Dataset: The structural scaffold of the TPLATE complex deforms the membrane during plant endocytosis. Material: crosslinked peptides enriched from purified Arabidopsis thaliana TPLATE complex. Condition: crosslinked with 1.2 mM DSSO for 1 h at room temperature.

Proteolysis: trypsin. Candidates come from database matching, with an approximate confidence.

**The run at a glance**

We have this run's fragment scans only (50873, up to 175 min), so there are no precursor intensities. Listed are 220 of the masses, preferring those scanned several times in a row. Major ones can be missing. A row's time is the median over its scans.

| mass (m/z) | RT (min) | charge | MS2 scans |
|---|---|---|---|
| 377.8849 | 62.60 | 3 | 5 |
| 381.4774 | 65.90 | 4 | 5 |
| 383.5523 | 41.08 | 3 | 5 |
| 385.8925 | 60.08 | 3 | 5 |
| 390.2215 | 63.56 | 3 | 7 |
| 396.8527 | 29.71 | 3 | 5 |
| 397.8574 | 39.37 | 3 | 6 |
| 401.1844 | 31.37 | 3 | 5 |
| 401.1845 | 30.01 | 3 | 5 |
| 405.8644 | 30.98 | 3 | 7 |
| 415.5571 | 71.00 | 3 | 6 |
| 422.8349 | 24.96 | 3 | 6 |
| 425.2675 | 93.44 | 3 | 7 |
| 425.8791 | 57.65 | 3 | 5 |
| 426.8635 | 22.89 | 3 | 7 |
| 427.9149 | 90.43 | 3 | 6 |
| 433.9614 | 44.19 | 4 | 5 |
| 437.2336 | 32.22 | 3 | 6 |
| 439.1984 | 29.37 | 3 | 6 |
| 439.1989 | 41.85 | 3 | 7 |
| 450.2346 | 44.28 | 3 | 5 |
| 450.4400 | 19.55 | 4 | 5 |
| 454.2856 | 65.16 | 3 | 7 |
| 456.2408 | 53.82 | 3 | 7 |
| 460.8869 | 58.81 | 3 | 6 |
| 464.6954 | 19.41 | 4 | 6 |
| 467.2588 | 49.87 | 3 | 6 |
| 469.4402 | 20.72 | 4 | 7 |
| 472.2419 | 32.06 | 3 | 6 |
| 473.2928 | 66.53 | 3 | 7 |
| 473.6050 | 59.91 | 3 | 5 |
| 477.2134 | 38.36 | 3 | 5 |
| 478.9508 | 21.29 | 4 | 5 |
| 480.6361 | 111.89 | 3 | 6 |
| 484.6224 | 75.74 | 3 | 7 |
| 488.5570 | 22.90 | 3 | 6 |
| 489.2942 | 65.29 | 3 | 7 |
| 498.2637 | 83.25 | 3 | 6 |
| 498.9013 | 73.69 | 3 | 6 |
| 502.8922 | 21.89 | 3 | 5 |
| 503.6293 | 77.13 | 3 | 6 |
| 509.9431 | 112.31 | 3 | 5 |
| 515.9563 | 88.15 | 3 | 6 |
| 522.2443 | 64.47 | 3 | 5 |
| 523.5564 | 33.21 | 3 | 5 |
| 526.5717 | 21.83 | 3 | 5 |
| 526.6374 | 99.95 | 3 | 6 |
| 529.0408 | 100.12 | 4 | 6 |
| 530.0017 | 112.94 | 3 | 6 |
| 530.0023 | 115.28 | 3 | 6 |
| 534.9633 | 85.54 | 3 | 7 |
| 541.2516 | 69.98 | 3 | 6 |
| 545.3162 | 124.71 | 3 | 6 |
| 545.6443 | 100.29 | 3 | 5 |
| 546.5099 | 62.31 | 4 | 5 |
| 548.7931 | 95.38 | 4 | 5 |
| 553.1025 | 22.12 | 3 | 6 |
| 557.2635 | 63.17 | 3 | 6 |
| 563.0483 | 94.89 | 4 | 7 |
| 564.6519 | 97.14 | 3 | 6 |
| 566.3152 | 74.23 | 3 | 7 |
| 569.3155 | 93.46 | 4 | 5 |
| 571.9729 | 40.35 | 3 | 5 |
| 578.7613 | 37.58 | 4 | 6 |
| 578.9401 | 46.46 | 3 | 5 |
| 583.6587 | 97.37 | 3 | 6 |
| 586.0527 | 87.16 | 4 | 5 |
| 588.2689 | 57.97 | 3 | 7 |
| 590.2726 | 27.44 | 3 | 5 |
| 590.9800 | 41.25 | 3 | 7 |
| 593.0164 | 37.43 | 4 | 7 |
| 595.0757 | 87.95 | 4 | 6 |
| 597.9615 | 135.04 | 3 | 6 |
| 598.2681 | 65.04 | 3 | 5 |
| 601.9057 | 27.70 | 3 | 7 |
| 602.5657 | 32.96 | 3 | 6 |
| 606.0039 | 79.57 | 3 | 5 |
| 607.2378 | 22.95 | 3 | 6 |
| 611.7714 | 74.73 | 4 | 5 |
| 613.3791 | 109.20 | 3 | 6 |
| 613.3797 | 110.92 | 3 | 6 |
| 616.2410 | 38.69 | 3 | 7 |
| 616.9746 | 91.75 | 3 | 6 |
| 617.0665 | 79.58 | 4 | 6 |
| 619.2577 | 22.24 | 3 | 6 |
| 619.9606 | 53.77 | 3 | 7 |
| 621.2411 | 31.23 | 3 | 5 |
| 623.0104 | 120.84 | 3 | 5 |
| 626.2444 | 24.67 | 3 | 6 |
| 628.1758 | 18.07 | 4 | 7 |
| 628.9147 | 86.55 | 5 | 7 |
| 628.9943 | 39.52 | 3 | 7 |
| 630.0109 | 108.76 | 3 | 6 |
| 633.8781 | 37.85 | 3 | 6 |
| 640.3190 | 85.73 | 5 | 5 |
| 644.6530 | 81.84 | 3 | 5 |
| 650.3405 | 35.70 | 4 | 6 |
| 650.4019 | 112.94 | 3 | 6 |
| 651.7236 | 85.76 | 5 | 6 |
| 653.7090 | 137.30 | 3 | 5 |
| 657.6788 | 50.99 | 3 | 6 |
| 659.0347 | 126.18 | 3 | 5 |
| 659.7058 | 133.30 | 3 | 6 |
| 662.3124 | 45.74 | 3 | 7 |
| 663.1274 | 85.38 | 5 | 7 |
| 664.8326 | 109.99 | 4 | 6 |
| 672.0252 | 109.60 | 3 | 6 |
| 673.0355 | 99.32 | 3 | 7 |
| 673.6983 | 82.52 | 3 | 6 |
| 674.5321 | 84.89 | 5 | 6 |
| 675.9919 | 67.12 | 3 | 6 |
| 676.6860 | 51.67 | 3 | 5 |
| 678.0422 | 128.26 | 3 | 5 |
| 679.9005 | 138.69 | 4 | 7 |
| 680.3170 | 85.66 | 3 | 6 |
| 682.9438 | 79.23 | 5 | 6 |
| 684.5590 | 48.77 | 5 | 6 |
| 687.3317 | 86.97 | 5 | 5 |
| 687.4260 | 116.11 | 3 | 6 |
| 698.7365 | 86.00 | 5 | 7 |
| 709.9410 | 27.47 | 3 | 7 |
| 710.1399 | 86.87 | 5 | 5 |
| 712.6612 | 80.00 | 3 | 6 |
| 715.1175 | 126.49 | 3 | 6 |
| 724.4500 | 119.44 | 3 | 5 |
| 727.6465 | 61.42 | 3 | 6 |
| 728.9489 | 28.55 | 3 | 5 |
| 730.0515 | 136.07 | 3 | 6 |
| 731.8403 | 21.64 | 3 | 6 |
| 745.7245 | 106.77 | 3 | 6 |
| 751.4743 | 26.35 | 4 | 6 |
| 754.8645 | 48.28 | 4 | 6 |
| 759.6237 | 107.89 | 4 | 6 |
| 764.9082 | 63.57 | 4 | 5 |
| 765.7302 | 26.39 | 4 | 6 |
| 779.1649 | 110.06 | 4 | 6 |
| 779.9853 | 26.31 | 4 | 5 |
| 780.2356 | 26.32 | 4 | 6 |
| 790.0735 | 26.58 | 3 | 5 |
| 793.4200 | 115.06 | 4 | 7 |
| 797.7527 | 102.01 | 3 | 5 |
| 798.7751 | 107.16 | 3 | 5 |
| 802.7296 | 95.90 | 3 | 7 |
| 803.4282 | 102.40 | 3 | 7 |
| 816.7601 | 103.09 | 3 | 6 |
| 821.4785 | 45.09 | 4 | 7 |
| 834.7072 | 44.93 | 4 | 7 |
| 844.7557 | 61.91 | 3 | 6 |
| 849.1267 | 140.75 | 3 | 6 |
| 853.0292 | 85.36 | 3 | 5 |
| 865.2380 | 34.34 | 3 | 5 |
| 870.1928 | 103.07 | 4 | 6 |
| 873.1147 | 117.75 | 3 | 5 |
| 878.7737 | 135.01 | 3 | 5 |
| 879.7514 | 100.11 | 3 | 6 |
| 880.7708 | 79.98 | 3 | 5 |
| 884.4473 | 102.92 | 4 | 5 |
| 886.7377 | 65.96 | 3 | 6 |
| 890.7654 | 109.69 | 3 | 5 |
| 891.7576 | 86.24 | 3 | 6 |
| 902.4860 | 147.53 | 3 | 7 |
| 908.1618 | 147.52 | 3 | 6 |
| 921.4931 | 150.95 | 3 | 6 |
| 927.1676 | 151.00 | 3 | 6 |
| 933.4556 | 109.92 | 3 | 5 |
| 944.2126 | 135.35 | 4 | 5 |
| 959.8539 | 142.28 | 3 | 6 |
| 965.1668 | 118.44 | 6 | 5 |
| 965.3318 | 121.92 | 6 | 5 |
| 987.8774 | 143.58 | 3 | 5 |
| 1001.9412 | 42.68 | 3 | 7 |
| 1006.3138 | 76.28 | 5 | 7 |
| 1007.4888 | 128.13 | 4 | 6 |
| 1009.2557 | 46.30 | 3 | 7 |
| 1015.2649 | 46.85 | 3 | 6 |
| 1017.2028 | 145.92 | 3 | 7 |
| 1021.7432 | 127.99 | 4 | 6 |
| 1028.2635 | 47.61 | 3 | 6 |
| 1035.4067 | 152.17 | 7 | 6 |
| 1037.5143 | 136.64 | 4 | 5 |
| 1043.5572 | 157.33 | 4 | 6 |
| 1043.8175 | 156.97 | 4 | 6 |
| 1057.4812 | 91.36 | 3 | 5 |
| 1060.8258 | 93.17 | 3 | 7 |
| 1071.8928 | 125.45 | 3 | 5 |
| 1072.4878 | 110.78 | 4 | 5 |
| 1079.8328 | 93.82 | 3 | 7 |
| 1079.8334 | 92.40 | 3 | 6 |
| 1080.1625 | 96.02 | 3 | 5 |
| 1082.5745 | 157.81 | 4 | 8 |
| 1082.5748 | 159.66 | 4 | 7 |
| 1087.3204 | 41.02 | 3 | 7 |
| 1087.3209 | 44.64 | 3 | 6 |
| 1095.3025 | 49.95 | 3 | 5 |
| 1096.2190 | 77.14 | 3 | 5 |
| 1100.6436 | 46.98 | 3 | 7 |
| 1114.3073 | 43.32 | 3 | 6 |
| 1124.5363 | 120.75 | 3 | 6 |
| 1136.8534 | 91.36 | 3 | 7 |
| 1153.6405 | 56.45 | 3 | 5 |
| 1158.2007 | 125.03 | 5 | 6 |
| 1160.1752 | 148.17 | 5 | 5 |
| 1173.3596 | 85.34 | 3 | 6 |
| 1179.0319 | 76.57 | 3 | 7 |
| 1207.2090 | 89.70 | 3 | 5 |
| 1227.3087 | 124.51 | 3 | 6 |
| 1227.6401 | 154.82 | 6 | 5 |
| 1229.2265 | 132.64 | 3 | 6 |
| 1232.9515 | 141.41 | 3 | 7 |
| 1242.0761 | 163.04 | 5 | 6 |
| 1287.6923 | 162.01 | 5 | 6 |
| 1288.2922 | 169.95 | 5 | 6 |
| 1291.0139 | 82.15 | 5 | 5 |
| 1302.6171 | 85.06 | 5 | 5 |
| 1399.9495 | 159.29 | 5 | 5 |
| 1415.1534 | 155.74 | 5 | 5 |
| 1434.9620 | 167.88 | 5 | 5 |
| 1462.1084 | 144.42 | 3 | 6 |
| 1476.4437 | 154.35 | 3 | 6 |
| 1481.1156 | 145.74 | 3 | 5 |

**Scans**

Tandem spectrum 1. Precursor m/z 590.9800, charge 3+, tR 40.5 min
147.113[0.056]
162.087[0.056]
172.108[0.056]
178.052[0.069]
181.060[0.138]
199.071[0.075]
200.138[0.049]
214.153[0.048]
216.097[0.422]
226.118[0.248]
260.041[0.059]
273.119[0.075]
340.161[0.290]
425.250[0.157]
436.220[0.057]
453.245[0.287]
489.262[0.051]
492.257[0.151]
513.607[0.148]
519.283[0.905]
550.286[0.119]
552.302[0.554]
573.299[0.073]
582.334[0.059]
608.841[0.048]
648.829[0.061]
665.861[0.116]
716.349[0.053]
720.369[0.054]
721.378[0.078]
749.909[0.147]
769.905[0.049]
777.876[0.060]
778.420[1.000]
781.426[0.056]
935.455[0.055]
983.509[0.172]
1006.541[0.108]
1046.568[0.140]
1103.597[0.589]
Suggested sequence: SQPQNLPPQQAH[Carbamidomethyl]QLK
Conf.: more likely than not
Assigned peaks: 147.11 (y1); 199.07 (b2-17); 216.10 (b2); 226.12 (internal-QP); 340.16 (internal-PQN); 453.25 (internal-PQNL); 519.28 (y13^3+); 552.30 (y9^2+); 582.33 (y4); 608.84 (y10^2+); 665.86 (y11^2+); 716.35 (internal-PPQQAH[Carbamidomethyl]); 721.38 (y12-17^2+); 769.91 (y13-17^2+); 778.42 (y13^2+); 781.43 (y6); 1006.54 (y8); 1103.60 (y9)

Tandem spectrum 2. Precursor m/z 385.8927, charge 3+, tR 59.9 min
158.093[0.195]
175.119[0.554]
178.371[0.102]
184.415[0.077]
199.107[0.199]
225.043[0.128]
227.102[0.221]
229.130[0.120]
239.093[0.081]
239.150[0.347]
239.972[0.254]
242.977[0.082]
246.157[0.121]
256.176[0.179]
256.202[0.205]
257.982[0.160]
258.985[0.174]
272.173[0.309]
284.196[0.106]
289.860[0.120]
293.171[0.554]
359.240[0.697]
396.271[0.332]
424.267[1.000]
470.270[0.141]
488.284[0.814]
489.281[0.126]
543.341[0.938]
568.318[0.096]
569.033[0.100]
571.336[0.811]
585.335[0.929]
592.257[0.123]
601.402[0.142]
Suggested sequence: VRPAFPEIAR
Conf.: almost certain
Assigned peaks: 158.09 (y1-17); 175.12 (y1); 199.11 (internal-PE-28); 227.10 (internal-PE); 229.13 (y2-17); 239.15 (b2-17); 246.16 (y2); 256.18 (b2); 293.17 (y5^2+); 359.24 (y3); 396.27 (a4); 424.27 (b4); 470.27 (y4-18); 488.28 (y4); 543.34 (a5); 571.34 (b5); 585.34 (y5)

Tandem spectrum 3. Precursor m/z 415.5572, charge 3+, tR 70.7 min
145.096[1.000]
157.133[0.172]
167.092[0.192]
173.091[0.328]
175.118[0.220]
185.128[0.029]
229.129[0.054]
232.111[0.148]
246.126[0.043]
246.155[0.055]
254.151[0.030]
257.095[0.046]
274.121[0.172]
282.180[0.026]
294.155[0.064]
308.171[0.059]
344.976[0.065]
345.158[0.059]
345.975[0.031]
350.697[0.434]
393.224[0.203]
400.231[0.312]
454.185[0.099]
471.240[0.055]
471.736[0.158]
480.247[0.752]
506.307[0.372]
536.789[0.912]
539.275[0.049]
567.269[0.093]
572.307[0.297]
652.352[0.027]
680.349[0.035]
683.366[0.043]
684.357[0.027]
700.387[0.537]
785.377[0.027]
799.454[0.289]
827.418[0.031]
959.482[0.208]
Suggested sequence: TALC[Carbamidomethyl]VH[Carbamidomethyl]LFAR
Conf.: highly likely
Assigned peaks: 145.10 (a2); 157.13 (internal-AL-28); 173.09 (b2); 175.12 (y1); 185.13 (internal-AL); 229.13 (y2-17); 246.13 (internal-LC[Carbamidomethyl]-28); 246.16 (y2); 274.12 (internal-LC[Carbamidomethyl]); 294.16 (internal-VH[Carbamidomethyl]); 308.17 (internal-H[Carbamidomethyl]L); 345.16 (internal-ALC[Carbamidomethyl]); 350.70 (y5^2+); 393.22 (y3); 400.23 (y6^2+); 454.19 (internal-C[Carbamidomethyl]VH[Carbamidomethyl]); 471.74 (y7-17^2+); 480.25 (y7^2+); 506.31 (y4); 536.79 (y8^2+); 567.27 (internal-LC[Carbamidomethyl]VH[Carbamidomethyl]); 572.31 (y9^2+); 683.37 (y5-17); 700.39 (y5); 799.45 (y6); 959.48 (y7)

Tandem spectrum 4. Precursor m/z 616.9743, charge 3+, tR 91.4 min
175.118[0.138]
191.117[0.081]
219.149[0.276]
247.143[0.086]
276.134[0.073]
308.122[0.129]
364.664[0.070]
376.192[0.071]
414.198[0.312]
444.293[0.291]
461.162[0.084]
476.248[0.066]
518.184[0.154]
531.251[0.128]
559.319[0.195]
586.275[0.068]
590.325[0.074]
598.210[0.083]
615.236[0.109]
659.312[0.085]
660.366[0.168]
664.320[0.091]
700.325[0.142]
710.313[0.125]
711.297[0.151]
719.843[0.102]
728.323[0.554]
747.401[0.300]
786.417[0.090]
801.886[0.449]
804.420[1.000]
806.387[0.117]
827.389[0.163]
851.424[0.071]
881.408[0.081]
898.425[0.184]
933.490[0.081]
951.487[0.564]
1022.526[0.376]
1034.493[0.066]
Suggested sequence: FVFQGVHDIFQGSPDR
Conf.: almost certain
Assigned peaks: 175.12 (y1); 219.15 (a2); 247.14 (b2); 531.25 (y5); 586.28 (y10^2+); 659.31 (y6); 664.32 (y12^2+); 719.84 (y13-17^2+); 801.89 (y14^2+); 806.39 (y7); 851.42 (y15^2+); 1034.49 (y9)

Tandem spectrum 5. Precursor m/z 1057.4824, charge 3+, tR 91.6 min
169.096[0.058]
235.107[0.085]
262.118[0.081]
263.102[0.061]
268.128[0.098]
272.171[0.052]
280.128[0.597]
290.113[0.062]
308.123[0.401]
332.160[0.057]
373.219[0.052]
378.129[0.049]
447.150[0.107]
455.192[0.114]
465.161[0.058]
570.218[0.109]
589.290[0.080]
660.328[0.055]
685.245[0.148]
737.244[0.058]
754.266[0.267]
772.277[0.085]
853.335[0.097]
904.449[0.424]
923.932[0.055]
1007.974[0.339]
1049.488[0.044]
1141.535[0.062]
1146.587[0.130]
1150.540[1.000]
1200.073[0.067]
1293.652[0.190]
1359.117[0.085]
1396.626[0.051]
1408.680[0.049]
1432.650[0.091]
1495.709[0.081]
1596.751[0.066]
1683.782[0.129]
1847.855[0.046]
Suggested sequence: [Carbamidomethyl]-SYFDDSVPSTPAYSTSDFGGKPFASETPR
Conf.: more likely than not
Assigned peaks: 169.10 (internal-PA); 235.11 (internal-AY); 262.12 (internal-FGG); 263.10 (internal-FD); 272.17 (y2); 280.13 (a2); 290.11 (b2-18); 308.12 (b2); 332.16 (internal-PAY); 373.22 (y3); 378.13 (internal-FDD); 455.19 (b3); 465.16 (internal-FDDS); 570.22 (b4); 589.29 (y5); 660.33 (y6); 685.25 (b5); 754.27 (b6-18); 772.28 (b6); 853.34 (b7-18); 904.45 (y8); 923.93 (y17^2+); 1007.97 (y19^2+); 1049.49 (y20-18^2+); 1141.54 (y22-18^2+); 1146.59 (y11); 1150.54 (y22^2+); 1200.07 (y23^2+); 1293.65 (y12); 1408.68 (y13); 1495.71 (y14); 1596.75 (y15); 1683.78 (y16)

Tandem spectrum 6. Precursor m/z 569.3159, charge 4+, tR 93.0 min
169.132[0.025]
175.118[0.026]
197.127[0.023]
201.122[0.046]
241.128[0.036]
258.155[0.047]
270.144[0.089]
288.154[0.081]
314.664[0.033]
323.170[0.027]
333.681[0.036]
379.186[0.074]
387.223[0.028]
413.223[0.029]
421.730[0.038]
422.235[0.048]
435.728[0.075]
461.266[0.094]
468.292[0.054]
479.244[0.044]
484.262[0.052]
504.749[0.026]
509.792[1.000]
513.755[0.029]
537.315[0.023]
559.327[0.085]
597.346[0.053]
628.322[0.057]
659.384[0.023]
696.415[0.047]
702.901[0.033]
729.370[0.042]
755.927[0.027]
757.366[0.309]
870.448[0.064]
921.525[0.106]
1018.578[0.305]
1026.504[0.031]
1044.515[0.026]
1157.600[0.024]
Suggested sequence: TRPLC[Carbamidomethyl]ELSSLVPPQVLATHR
Conf.: almost certain
Assigned peaks: 169.13 (internal-VP-28); 175.12 (y1); 197.13 (internal-VP); 201.12 (internal-LS); 241.13 (b2-17); 258.16 (b2); 270.14 (internal-LSS-18); 288.15 (internal-LSS); 314.66 (b5^2+); 323.17 (internal-PPQ); 379.19 (b6^2+); 387.22 (internal-SSLV); 413.22 (y3); 435.73 (b7^2+); 461.27 (y8^2+); 468.29 (b4); 479.24 (b8^2+); 484.26 (y4); 509.79 (y9^2+); 513.76 (b9-18^2+); 559.33 (y10^2+); 597.35 (y5); 628.32 (b5); 659.38 (y12^2+); 696.42 (y6); 702.90 (y13^2+); 729.37 (a6); 757.37 (b6); 870.45 (b7); 921.53 (y8); 1018.58 (y9); 1026.50 (b9-18); 1044.52 (b9); 1157.60 (b10)

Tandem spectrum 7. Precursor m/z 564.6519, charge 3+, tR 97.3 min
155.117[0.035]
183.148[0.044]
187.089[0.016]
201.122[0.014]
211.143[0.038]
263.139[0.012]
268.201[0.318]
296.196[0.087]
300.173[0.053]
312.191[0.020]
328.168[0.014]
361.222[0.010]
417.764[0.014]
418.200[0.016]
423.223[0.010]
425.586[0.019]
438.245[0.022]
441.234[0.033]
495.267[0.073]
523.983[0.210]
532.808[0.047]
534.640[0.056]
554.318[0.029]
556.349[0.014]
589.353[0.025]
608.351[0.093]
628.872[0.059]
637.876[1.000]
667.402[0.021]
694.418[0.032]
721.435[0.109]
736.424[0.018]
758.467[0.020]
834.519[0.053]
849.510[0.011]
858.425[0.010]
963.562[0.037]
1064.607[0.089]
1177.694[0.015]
Suggested sequence: KQMDILIELKDAFK
Conf.: about even
Assigned peaks: 361.22 (y6^2+); 608.35 (y5); 721.44 (y6); 963.56 (y8)

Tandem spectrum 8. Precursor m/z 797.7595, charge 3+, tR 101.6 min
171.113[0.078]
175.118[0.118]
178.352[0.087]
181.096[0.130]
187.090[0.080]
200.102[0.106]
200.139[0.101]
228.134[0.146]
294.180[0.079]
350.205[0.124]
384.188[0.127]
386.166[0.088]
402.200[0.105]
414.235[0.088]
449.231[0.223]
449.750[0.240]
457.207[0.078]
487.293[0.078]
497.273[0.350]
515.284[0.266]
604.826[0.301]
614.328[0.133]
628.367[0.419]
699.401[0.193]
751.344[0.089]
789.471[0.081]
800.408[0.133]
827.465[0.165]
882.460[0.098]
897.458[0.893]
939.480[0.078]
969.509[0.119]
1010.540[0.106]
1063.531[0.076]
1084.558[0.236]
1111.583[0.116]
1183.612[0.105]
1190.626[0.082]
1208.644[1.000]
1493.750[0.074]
Suggested sequence: [Carbamidomethyl]-IGSSLIAQAADVPTLPWSGSHVK
Conf.: highly likely
Assigned peaks: 171.11 (b1); 200.10 (internal-AQ); 200.14 (a2); 228.13 (b2); 384.19 (b4-18); 386.17 (internal-QAAD); 402.20 (b4); 449.23 (y8^2+); 497.27 (b5-18); 515.28 (b5); 604.83 (y11^2+); 614.33 (y6); 628.37 (b6); 699.40 (b7); 800.41 (y7); 827.47 (b8); 882.46 (y17^2+); 897.46 (y8); 1010.54 (y9); 1084.56 (b11); 1111.58 (y10); 1183.61 (b12); 1190.63 (y11-18); 1208.64 (y11); 1493.75 (y14)

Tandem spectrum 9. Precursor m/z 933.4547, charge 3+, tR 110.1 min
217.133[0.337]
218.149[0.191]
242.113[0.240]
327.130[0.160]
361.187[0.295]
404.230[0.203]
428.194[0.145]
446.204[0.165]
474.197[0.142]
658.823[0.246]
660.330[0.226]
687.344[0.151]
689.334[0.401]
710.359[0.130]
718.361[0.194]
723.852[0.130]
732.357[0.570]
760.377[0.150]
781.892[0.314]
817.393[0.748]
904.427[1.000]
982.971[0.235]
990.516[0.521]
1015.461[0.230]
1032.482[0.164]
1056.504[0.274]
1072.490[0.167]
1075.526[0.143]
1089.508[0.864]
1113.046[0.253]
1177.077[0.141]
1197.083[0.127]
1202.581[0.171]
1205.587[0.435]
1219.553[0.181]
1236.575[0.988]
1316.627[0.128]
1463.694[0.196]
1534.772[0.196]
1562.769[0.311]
Suggested sequence: SGPFGQIFRPDNFVFGQSGAGNNWAK
Conf.: almost certain
Assigned peaks: 218.15 (y2); 242.11 (b3); 327.13 (internal-PDN); 361.19 (internal-NFV); 404.23 (y3); 428.19 (b5-18); 446.20 (b5); 474.20 (internal-PDNF); 658.82 (b12^2+); 687.34 (b7); 689.33 (y6); 732.36 (b13^2+); 760.38 (y7); 781.89 (b14^2+); 817.39 (y8); 904.43 (y9); 982.97 (y18^2+); 990.52 (b9); 1015.46 (y10-17); 1032.48 (y10); 1056.50 (y19^2+); 1072.49 (y11-17); 1089.51 (y11); 1113.05 (y20^2+); 1177.08 (y21^2+); 1197.08 (y22-17^2+); 1205.59 (y22^2+); 1219.55 (y12-17); 1236.58 (y12); 1316.63 (b12); 1463.69 (b13); 1534.77 (a14); 1562.77 (b14)

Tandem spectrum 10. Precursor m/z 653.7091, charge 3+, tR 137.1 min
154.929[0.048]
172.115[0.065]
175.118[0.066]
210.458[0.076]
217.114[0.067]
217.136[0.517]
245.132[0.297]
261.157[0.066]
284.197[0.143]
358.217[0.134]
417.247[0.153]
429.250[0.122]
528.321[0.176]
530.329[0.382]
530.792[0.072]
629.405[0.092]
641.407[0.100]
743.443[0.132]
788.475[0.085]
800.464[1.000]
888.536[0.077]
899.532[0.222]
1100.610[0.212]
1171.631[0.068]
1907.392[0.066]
Suggested sequence: MILAVLFANSVGNVLIER
Conf.: almost certain
Assigned peaks: 175.12 (y1); 217.14 (a2); 245.13 (b2); 284.20 (internal-LAV); 358.22 (b3); 417.25 (y3); 429.25 (b4); 528.32 (b5); 530.33 (y4); 629.41 (y5); 641.41 (b6); 743.44 (y6); 788.48 (b7); 800.46 (y7); 899.53 (y8); 1100.61 (y10)

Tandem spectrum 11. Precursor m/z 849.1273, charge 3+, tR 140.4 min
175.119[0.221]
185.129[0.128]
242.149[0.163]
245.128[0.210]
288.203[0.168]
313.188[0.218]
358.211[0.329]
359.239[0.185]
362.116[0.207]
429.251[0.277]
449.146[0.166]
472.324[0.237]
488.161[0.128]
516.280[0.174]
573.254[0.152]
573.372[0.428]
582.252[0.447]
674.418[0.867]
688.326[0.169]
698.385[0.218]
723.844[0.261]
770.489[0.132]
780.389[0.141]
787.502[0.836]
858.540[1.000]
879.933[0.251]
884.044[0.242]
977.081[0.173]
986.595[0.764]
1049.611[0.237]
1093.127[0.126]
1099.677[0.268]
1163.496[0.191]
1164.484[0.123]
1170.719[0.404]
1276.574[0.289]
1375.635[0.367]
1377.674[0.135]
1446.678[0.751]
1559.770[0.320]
Suggested sequence: C[Pyro-carbamidomethyl]AFSGSWEVRIVAIQALTTIAIR
Conf.: more likely than not
Assigned peaks: 175.12 (y1); 185.13 (internal-AI); 242.15 (internal-IQ); 288.20 (y2); 313.19 (internal-AIQ); 359.24 (y3); 362.12 (b3); 449.15 (b4); 472.32 (y4); 488.16 (b5-18); 573.37 (y5); 582.25 (b10^2+); 674.42 (y6); 688.33 (b12^2+); 723.84 (b13^2+); 780.39 (b14^2+); 787.50 (y7); 858.54 (y8); 879.93 (b16^2+); 884.04 (y16^2+); 977.08 (y17^2+); 986.60 (y9); 1099.68 (y10); 1163.50 (b10); 1170.72 (y11); 1276.57 (b11); 1375.64 (b12); 1446.68 (b13); 1559.77 (b14)

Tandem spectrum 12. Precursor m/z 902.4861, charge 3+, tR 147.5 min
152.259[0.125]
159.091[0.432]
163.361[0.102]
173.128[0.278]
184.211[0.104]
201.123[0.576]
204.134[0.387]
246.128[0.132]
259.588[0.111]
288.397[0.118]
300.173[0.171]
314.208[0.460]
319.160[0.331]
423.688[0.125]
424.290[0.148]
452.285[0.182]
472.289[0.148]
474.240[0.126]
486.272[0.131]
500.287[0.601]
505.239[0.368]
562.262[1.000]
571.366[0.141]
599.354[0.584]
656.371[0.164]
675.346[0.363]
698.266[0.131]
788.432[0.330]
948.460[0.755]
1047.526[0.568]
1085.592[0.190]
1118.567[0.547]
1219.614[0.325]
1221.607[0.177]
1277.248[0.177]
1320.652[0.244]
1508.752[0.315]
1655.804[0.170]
Suggested sequence: SLLWVGPALLFSTTTAVC[Carbamidomethyl]LLGWDGK
Conf.: almost certain
Assigned peaks: 159.09 (imm. W); 173.13 (a2); 201.12 (b2); 204.13 (y2); 300.17 (internal-LW); 314.21 (b3); 319.16 (y3); 472.29 (a4); 486.27 (internal-VC[Carbamidomethyl]LL); 500.29 (b4); 505.24 (y4); 562.26 (y5); 599.35 (b5); 656.37 (b6); 675.35 (y6); 788.43 (y7); 948.46 (y8); 1047.53 (y9); 1118.57 (y10); 1219.61 (y11); 1320.65 (y12); 1508.75 (y14); 1655.80 (y15)

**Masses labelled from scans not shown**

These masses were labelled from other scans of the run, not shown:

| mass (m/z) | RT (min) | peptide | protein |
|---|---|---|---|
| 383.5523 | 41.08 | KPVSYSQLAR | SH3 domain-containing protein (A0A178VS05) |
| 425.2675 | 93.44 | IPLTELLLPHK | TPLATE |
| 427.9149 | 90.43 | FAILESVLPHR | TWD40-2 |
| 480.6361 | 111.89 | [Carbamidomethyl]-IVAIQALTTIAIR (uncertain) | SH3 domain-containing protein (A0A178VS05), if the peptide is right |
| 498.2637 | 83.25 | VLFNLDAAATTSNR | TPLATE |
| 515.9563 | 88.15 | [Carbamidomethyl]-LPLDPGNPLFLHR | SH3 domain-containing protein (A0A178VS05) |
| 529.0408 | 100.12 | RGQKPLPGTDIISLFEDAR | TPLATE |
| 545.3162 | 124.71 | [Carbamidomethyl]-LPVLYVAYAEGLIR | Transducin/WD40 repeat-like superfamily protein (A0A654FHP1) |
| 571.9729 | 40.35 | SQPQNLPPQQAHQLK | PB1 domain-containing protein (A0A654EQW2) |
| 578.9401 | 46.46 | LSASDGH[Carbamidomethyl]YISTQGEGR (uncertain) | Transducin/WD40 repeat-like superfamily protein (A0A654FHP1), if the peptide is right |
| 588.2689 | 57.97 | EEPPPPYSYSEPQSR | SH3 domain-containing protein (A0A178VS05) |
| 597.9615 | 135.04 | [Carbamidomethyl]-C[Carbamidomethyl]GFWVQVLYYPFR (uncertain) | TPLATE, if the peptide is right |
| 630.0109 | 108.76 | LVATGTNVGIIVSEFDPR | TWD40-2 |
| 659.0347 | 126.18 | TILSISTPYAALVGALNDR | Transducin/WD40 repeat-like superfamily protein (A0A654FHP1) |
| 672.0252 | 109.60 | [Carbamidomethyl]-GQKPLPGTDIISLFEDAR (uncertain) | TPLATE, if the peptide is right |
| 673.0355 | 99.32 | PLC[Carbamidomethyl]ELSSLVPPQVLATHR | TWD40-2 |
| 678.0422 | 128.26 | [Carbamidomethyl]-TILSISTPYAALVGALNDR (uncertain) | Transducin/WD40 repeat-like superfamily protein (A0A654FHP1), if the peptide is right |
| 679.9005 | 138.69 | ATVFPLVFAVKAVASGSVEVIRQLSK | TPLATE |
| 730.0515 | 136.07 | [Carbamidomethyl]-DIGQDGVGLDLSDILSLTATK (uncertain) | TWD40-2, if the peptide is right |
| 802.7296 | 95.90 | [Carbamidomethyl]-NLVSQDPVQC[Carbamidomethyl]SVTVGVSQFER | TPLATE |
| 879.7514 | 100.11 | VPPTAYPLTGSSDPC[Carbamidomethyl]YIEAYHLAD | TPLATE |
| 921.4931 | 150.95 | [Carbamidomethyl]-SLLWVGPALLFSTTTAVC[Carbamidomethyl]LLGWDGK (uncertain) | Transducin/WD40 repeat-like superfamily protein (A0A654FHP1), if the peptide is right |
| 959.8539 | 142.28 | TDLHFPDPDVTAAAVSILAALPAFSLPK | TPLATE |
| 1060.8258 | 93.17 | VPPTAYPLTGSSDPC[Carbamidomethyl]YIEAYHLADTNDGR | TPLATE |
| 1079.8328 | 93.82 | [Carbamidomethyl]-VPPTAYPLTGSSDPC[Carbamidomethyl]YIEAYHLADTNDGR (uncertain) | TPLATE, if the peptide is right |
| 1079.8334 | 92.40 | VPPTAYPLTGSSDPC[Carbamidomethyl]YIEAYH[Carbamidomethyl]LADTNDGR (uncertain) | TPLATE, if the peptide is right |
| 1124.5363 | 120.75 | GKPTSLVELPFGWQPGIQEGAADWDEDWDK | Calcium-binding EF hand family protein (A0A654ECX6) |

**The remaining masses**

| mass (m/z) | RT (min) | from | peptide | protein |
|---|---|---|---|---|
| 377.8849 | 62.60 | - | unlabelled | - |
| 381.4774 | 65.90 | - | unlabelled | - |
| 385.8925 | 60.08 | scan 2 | VRPAFPEIAR | RAF24 |
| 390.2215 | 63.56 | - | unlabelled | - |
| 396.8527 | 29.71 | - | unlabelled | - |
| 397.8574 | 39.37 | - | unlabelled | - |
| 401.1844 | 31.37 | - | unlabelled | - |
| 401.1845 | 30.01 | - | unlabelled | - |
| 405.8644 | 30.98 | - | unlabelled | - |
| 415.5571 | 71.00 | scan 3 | TALC[Carbamidomethyl]VH[Carbamidomethyl]LFAR | TPLATE |
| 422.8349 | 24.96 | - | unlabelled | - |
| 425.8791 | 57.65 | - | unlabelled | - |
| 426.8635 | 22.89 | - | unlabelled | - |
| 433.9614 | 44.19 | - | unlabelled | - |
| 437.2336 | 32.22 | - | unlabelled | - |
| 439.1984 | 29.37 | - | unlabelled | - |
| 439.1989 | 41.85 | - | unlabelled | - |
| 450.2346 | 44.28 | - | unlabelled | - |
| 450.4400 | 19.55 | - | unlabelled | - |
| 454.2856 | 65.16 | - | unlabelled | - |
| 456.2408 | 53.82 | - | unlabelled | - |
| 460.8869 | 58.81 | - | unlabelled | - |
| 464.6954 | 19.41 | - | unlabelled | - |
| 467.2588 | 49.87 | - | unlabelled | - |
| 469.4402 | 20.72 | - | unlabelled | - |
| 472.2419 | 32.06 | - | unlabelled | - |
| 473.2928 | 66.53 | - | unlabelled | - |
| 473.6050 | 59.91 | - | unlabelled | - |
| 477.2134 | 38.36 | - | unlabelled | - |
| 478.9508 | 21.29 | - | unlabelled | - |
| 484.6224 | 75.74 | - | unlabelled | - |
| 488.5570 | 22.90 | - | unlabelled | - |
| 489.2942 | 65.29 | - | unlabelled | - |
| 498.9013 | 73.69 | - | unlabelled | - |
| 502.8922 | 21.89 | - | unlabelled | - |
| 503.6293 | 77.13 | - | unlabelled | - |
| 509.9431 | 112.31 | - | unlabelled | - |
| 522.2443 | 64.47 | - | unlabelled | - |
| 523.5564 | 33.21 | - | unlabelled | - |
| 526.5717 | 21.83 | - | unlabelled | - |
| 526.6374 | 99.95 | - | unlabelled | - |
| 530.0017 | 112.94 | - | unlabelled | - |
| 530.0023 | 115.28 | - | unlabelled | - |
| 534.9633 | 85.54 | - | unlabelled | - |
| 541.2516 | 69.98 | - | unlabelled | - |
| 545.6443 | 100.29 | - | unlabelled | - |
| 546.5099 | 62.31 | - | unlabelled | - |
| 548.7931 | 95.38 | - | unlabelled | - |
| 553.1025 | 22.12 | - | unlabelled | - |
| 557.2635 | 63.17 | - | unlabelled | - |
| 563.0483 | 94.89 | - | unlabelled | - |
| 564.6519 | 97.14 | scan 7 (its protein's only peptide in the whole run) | KQMDILIELKDAFK (uncertain) | PHO1-H1, if the peptide is right (rests on one peptide) |
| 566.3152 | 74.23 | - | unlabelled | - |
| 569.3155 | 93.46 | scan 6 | TRPLC[Carbamidomethyl]ELSSLVPPQVLATHR | TWD40-2 |
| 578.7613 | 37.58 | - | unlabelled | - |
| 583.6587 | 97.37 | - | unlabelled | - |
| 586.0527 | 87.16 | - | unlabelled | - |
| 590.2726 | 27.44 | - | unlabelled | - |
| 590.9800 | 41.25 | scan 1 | SQPQNLPPQQAH[Carbamidomethyl]QLK (uncertain) | PB1 domain-containing protein (A0A654EQW2), if the peptide is right |
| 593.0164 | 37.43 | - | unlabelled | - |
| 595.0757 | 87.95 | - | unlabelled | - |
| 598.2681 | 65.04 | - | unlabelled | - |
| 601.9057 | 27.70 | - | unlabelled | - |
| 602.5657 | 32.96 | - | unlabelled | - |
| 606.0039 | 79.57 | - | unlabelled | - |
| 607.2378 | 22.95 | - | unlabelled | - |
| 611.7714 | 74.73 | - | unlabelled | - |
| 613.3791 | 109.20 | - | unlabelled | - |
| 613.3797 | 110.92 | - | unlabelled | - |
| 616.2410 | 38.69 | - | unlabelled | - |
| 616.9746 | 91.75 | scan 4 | FVFQGVHDIFQGSPDR | CobW C-terminal domain-containing protein (A0A654ESB2) |
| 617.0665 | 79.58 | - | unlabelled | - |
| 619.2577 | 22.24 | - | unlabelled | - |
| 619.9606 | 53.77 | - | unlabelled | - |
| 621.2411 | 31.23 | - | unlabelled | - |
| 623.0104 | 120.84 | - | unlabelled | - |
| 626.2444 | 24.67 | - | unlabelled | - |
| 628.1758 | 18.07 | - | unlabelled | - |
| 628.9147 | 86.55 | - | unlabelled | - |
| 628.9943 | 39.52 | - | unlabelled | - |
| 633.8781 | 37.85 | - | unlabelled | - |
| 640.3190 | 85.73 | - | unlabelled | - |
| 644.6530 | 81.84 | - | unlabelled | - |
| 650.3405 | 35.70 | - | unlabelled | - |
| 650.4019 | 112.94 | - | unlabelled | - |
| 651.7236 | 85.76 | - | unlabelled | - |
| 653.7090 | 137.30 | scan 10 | MILAVLFANSVGNVLIER | Coatomer subunit zeta (A0A7G2DVM6) |
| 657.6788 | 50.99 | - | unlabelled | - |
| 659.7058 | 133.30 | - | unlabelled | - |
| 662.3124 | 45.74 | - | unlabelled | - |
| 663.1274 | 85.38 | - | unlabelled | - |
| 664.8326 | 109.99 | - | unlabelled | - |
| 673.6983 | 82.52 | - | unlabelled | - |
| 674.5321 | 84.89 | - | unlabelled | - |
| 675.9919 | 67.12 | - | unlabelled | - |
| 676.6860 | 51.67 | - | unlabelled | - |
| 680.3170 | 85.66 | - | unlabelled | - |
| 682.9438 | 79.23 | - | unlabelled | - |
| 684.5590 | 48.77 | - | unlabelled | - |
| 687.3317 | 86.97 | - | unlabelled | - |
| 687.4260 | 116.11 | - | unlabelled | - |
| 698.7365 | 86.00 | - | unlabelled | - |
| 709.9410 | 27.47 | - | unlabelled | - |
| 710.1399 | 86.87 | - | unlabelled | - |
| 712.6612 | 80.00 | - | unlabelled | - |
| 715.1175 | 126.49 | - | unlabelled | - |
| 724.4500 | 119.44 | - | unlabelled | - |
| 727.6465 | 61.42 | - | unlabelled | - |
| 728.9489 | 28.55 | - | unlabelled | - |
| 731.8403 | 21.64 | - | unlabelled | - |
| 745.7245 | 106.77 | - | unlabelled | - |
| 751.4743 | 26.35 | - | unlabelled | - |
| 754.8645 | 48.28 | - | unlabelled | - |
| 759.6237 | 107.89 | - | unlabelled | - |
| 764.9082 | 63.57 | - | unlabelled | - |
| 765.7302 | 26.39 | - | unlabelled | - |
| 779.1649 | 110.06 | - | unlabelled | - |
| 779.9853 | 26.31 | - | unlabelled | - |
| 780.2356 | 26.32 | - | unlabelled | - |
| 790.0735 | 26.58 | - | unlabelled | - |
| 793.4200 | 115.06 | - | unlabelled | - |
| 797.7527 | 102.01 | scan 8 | [Carbamidomethyl]-IGSSLIAQAADVPTLPWSGSHVK | ACC2 (or a close relative) |
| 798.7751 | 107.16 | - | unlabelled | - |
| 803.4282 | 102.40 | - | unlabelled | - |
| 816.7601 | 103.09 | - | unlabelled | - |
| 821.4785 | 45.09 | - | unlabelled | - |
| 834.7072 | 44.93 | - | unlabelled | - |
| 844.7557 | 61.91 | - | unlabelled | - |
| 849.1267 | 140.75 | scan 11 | C[Pyro-carbamidomethyl]AFSGSWEVRIVAIQALTTIAIR (uncertain) | SH3 domain-containing protein (A0A178VS05), if the peptide is right |
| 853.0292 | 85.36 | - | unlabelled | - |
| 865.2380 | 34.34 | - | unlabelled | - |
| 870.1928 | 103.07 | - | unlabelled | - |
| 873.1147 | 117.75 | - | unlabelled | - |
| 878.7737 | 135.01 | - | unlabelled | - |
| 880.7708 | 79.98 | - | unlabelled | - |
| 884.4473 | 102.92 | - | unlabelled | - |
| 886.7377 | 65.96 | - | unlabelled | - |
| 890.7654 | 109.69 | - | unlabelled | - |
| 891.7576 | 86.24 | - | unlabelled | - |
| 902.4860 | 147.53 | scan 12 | SLLWVGPALLFSTTTAVC[Carbamidomethyl]LLGWDGK | Transducin/WD40 repeat-like superfamily protein (A0A654FHP1) |
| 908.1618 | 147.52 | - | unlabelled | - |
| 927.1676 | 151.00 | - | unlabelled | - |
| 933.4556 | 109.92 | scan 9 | SGPFGQIFRPDNFVFGQSGAGNNWAK | TUBB9 (or a close relative) |
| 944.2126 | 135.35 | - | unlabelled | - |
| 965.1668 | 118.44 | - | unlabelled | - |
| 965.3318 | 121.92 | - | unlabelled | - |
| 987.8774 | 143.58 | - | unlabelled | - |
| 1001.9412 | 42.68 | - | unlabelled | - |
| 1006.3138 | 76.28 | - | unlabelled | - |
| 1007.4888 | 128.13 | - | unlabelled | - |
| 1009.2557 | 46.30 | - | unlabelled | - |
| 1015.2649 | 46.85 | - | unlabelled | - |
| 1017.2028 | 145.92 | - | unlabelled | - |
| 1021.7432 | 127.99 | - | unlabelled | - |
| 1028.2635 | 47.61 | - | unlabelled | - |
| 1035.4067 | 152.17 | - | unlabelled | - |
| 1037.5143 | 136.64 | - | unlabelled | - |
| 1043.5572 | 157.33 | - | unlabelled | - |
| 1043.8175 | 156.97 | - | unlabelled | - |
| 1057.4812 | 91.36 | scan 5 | [Carbamidomethyl]-SYFDDSVPSTPAYSTSDFGGKPFASETPR (uncertain) | Calcium-binding EF hand family protein (A0A654ECX6), if the peptide is right |
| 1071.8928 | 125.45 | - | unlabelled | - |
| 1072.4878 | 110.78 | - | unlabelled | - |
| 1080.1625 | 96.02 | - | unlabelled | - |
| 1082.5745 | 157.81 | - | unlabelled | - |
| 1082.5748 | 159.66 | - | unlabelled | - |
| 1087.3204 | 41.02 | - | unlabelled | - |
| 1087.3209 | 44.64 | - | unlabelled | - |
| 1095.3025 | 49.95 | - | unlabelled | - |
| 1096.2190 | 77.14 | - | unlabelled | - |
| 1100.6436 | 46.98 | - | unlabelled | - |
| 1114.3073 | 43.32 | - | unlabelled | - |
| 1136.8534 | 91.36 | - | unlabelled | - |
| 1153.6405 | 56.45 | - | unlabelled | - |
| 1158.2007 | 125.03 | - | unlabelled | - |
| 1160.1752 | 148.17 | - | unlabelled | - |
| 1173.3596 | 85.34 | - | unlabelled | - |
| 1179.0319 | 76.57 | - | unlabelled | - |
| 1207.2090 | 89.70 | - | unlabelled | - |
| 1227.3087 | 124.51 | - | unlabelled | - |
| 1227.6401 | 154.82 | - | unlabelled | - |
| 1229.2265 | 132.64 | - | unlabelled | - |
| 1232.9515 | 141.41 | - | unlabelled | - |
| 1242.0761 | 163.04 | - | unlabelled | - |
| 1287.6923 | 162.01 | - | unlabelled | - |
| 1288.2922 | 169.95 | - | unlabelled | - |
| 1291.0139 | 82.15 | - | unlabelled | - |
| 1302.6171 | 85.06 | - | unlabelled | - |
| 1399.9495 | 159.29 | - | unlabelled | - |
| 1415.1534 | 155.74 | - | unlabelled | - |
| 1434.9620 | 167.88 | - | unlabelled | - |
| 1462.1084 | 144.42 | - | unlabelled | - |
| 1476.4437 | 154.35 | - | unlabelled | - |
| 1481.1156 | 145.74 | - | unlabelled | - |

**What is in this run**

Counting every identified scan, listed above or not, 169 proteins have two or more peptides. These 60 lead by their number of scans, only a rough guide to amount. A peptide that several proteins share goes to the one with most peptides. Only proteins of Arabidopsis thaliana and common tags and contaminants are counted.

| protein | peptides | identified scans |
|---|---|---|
| Protein TPLATE (TPLATE, F4J8D3) | 103 | 428 |
| Transducin/WD40 repeat-like superfamily protein (TWD40-2, F4KIH8) | 73 | 313 |
| Transducin/WD40 repeat-like superfamily protein (AN1_LOCUS15418, A0A654FHP1) | 61 | 272 |
| SH3 domain-containing protein (AXX17_At2g06100, A0A178VS05) | 45 | 179 |
| Calcium-binding EF hand family protein (AN1_LOCUS2300, A0A654ECX6) | 35 | 121 |
| hypothetical protein (AXX17_At5g56720, A0A178UDG0) | 20 | 81 |
| Calcium-binding EF hand family protein (ATEH1, Q9LM78) | 14 | 65 |
| Phosphatidylinositol 3-and 4-kinase family protein with FAT domain-containing protein (TRA1A, F4IPJ1) | 40 | 59 |
| RAF-like serine/threonine-protein kinase 20 (RAF20, Q9SAJ2) | 21 | 55 |
| Flocculation protein (DUF1296) (At3g07660, Q0WUY5) | 19 | 52 |
| Acetyl-CoA carboxylase 2 (ACC2, F4I1L3) | 29 | 45 |
| DEAD-box ATP-dependent RNA helicase 37 (RH37, Q84W89) | 15 | 45 |
| Tubulin alpha-2 chain (TUBA2, B9DGT7) | 15 | 45 |
| Coatomer subunit zeta (AT9943_LOCUS1327, A0A7G2DVM6) | 10 | 43 |
| Spliceosome-associated protein 130 A (SAP130A, P0DKL4) | 17 | 39 |
| PB1 domain-containing protein (AN1_LOCUS7164, A0A654EQW2) | 6 | 34 |
| Protein RRC1 (RRC1, Q9C5J3) | 15 | 33 |
| Eukaryotic translation initiation factor 4G (EIF4G, Q76E23) | 19 | 32 |
| Biotin carboxylase, chloroplastic (CAC2, O04983) | 14 | 32 |
| Tubulin beta-7 chain (TUBB7, P29515) | 9 | 27 |
| Uncharacterized protein (AXX17_At3g44550, A0A178V8C7) | 19 | 26 |
| Nuclear transport factor 2 (NTF2, Q9FME2) | 12 | 26 |
| Heat shock 70 kDa protein 1 (HSP70-1, P22953) | 10 | 26 |
| Trypsin (P00761, Sus scrofa), a common contaminant | 3 | 26 |
| Protein kinase domain-containing protein (At1g16270, A0A5S9UQU0) | 10 | 22 |
| S-adenosylmethionine synthase 4 (METK4, Q9LUT2) | 11 | 14 |
| Eukaryotic translation initiation factor 5A-2 (ELF5A-2, Q93VP3) | 4 | 13 |
| hypothetical protein (AN1_LOCUS26742, A0A654GF01) | 7 | 12 |
| SUPPRESSOR-OF-WHITE-APRICOT/SURP RNA-binding domain containing protein 1 (SWAP1, O49570) | 6 | 12 |
| hypothetical protein (AT9943_LOCUS21226, A0A7G2FK04) | 6 | 12 |
| Transcription initiation factor TFIID subunit 6b (TAF6B, F4HVA6) | 7 | 11 |
| GBF-interacting protein 1 N-terminal domain-containing protein (At3g13990, A0A654F6Z5) | 7 | 11 |
| Protein PHYTOCHROME-DEPENDENT LATE-FLOWERING (PHL, F4IDB2) | 6 | 11 |
| Eukaryotic translation initiation factor 4E-1 (EIF4E1, O23252) | 5 | 11 |
| Tubulin alpha-5 chain (TUBA5, B9DHQ0) | 4 | 11 |
| Regulator of Vps4 activity in the MVB pathway protein (AN1_LOCUS3453, A0A654EF48) | 9 | 10 |
| Glyceraldehyde-3-phosphate dehydrogenase GAPC1, cytosolic (GAPC1, P25858) | 6 | 10 |
| CID domain-containing protein (AN1_LOCUS14193, A0A654FCF4) | 6 | 10 |
| RAF-like serine/threonine-protein kinase 24 (RAF24, O64768) | 6 | 9 |
| Transcription regulator (NOT1, F4HVV6) | 6 | 9 |
| Protein PAL OF QUIRKY (POQ, Q9LF06) | 5 | 9 |
| Heat shock 70 kDa protein 4 (HSP70-4, Q9LHA8) | 5 | 9 |
| Ricin B-like lectin EULS3 (EULS3, Q945P1) | 4 | 9 |
| Tubulin beta-9 chain (TUBB9, P29517) (or a close relative) | 2 | 9 |
| Heat shock 70 kDa protein 3 (HSP70-3, O65719) | 6 | 8 |
| RuvB-like protein 1 (RIN1, Q9FMR9) | 5 | 8 |
| Coatomer subunit beta'-1 (At1g79990, Q9CAA0) | 5 | 8 |
| Chorismate synthase (CBE1, Q56YR0) | 7 | 7 |
| ATP synthase subunit beta-1, mitochondrial (At5g08670, P83483) (or a close relative) | 6 | 7 |
| Actin-related protein 7 (ARP7, Q8L4Y5) | 5 | 7 |
| hypothetical protein (AT9943_LOCUS23146, A0A7G2FJ62) | 4 | 7 |
| AT4g05150/C17L7_70 (At4g05150, Q940N7) | 3 | 7 |
| Tubulin beta-3 chain (TUBB3, Q9ASR0) | 2 | 7 |
| Paired amphipathic helix protein Sin3-like 2 (SNL2, Q9LFQ3) | 6 | 6 |
| DExH-box ATP-dependent RNA helicase DExH12 (BRR2A, Q9SYP1) | 6 | 6 |
| Histone acetyltransferase GCN5 (HAG1, Q9AR19) | 5 | 6 |
| Homeobox-leucine zipper protein HDG6 (HDG6, Q9FVI6) | 5 | 6 |
| Polyadenylate-binding protein RBP47A (RBP47A, F4I3B3) | 5 | 6 |
| Regulator of nonsense transcripts 1 homolog (UPF1, Q9FJR0) | 5 | 6 |
| Keratin, type I cytoskeletal 10 (KRT10, P13645, Homo sapiens), a common contaminant | 5 | 6 |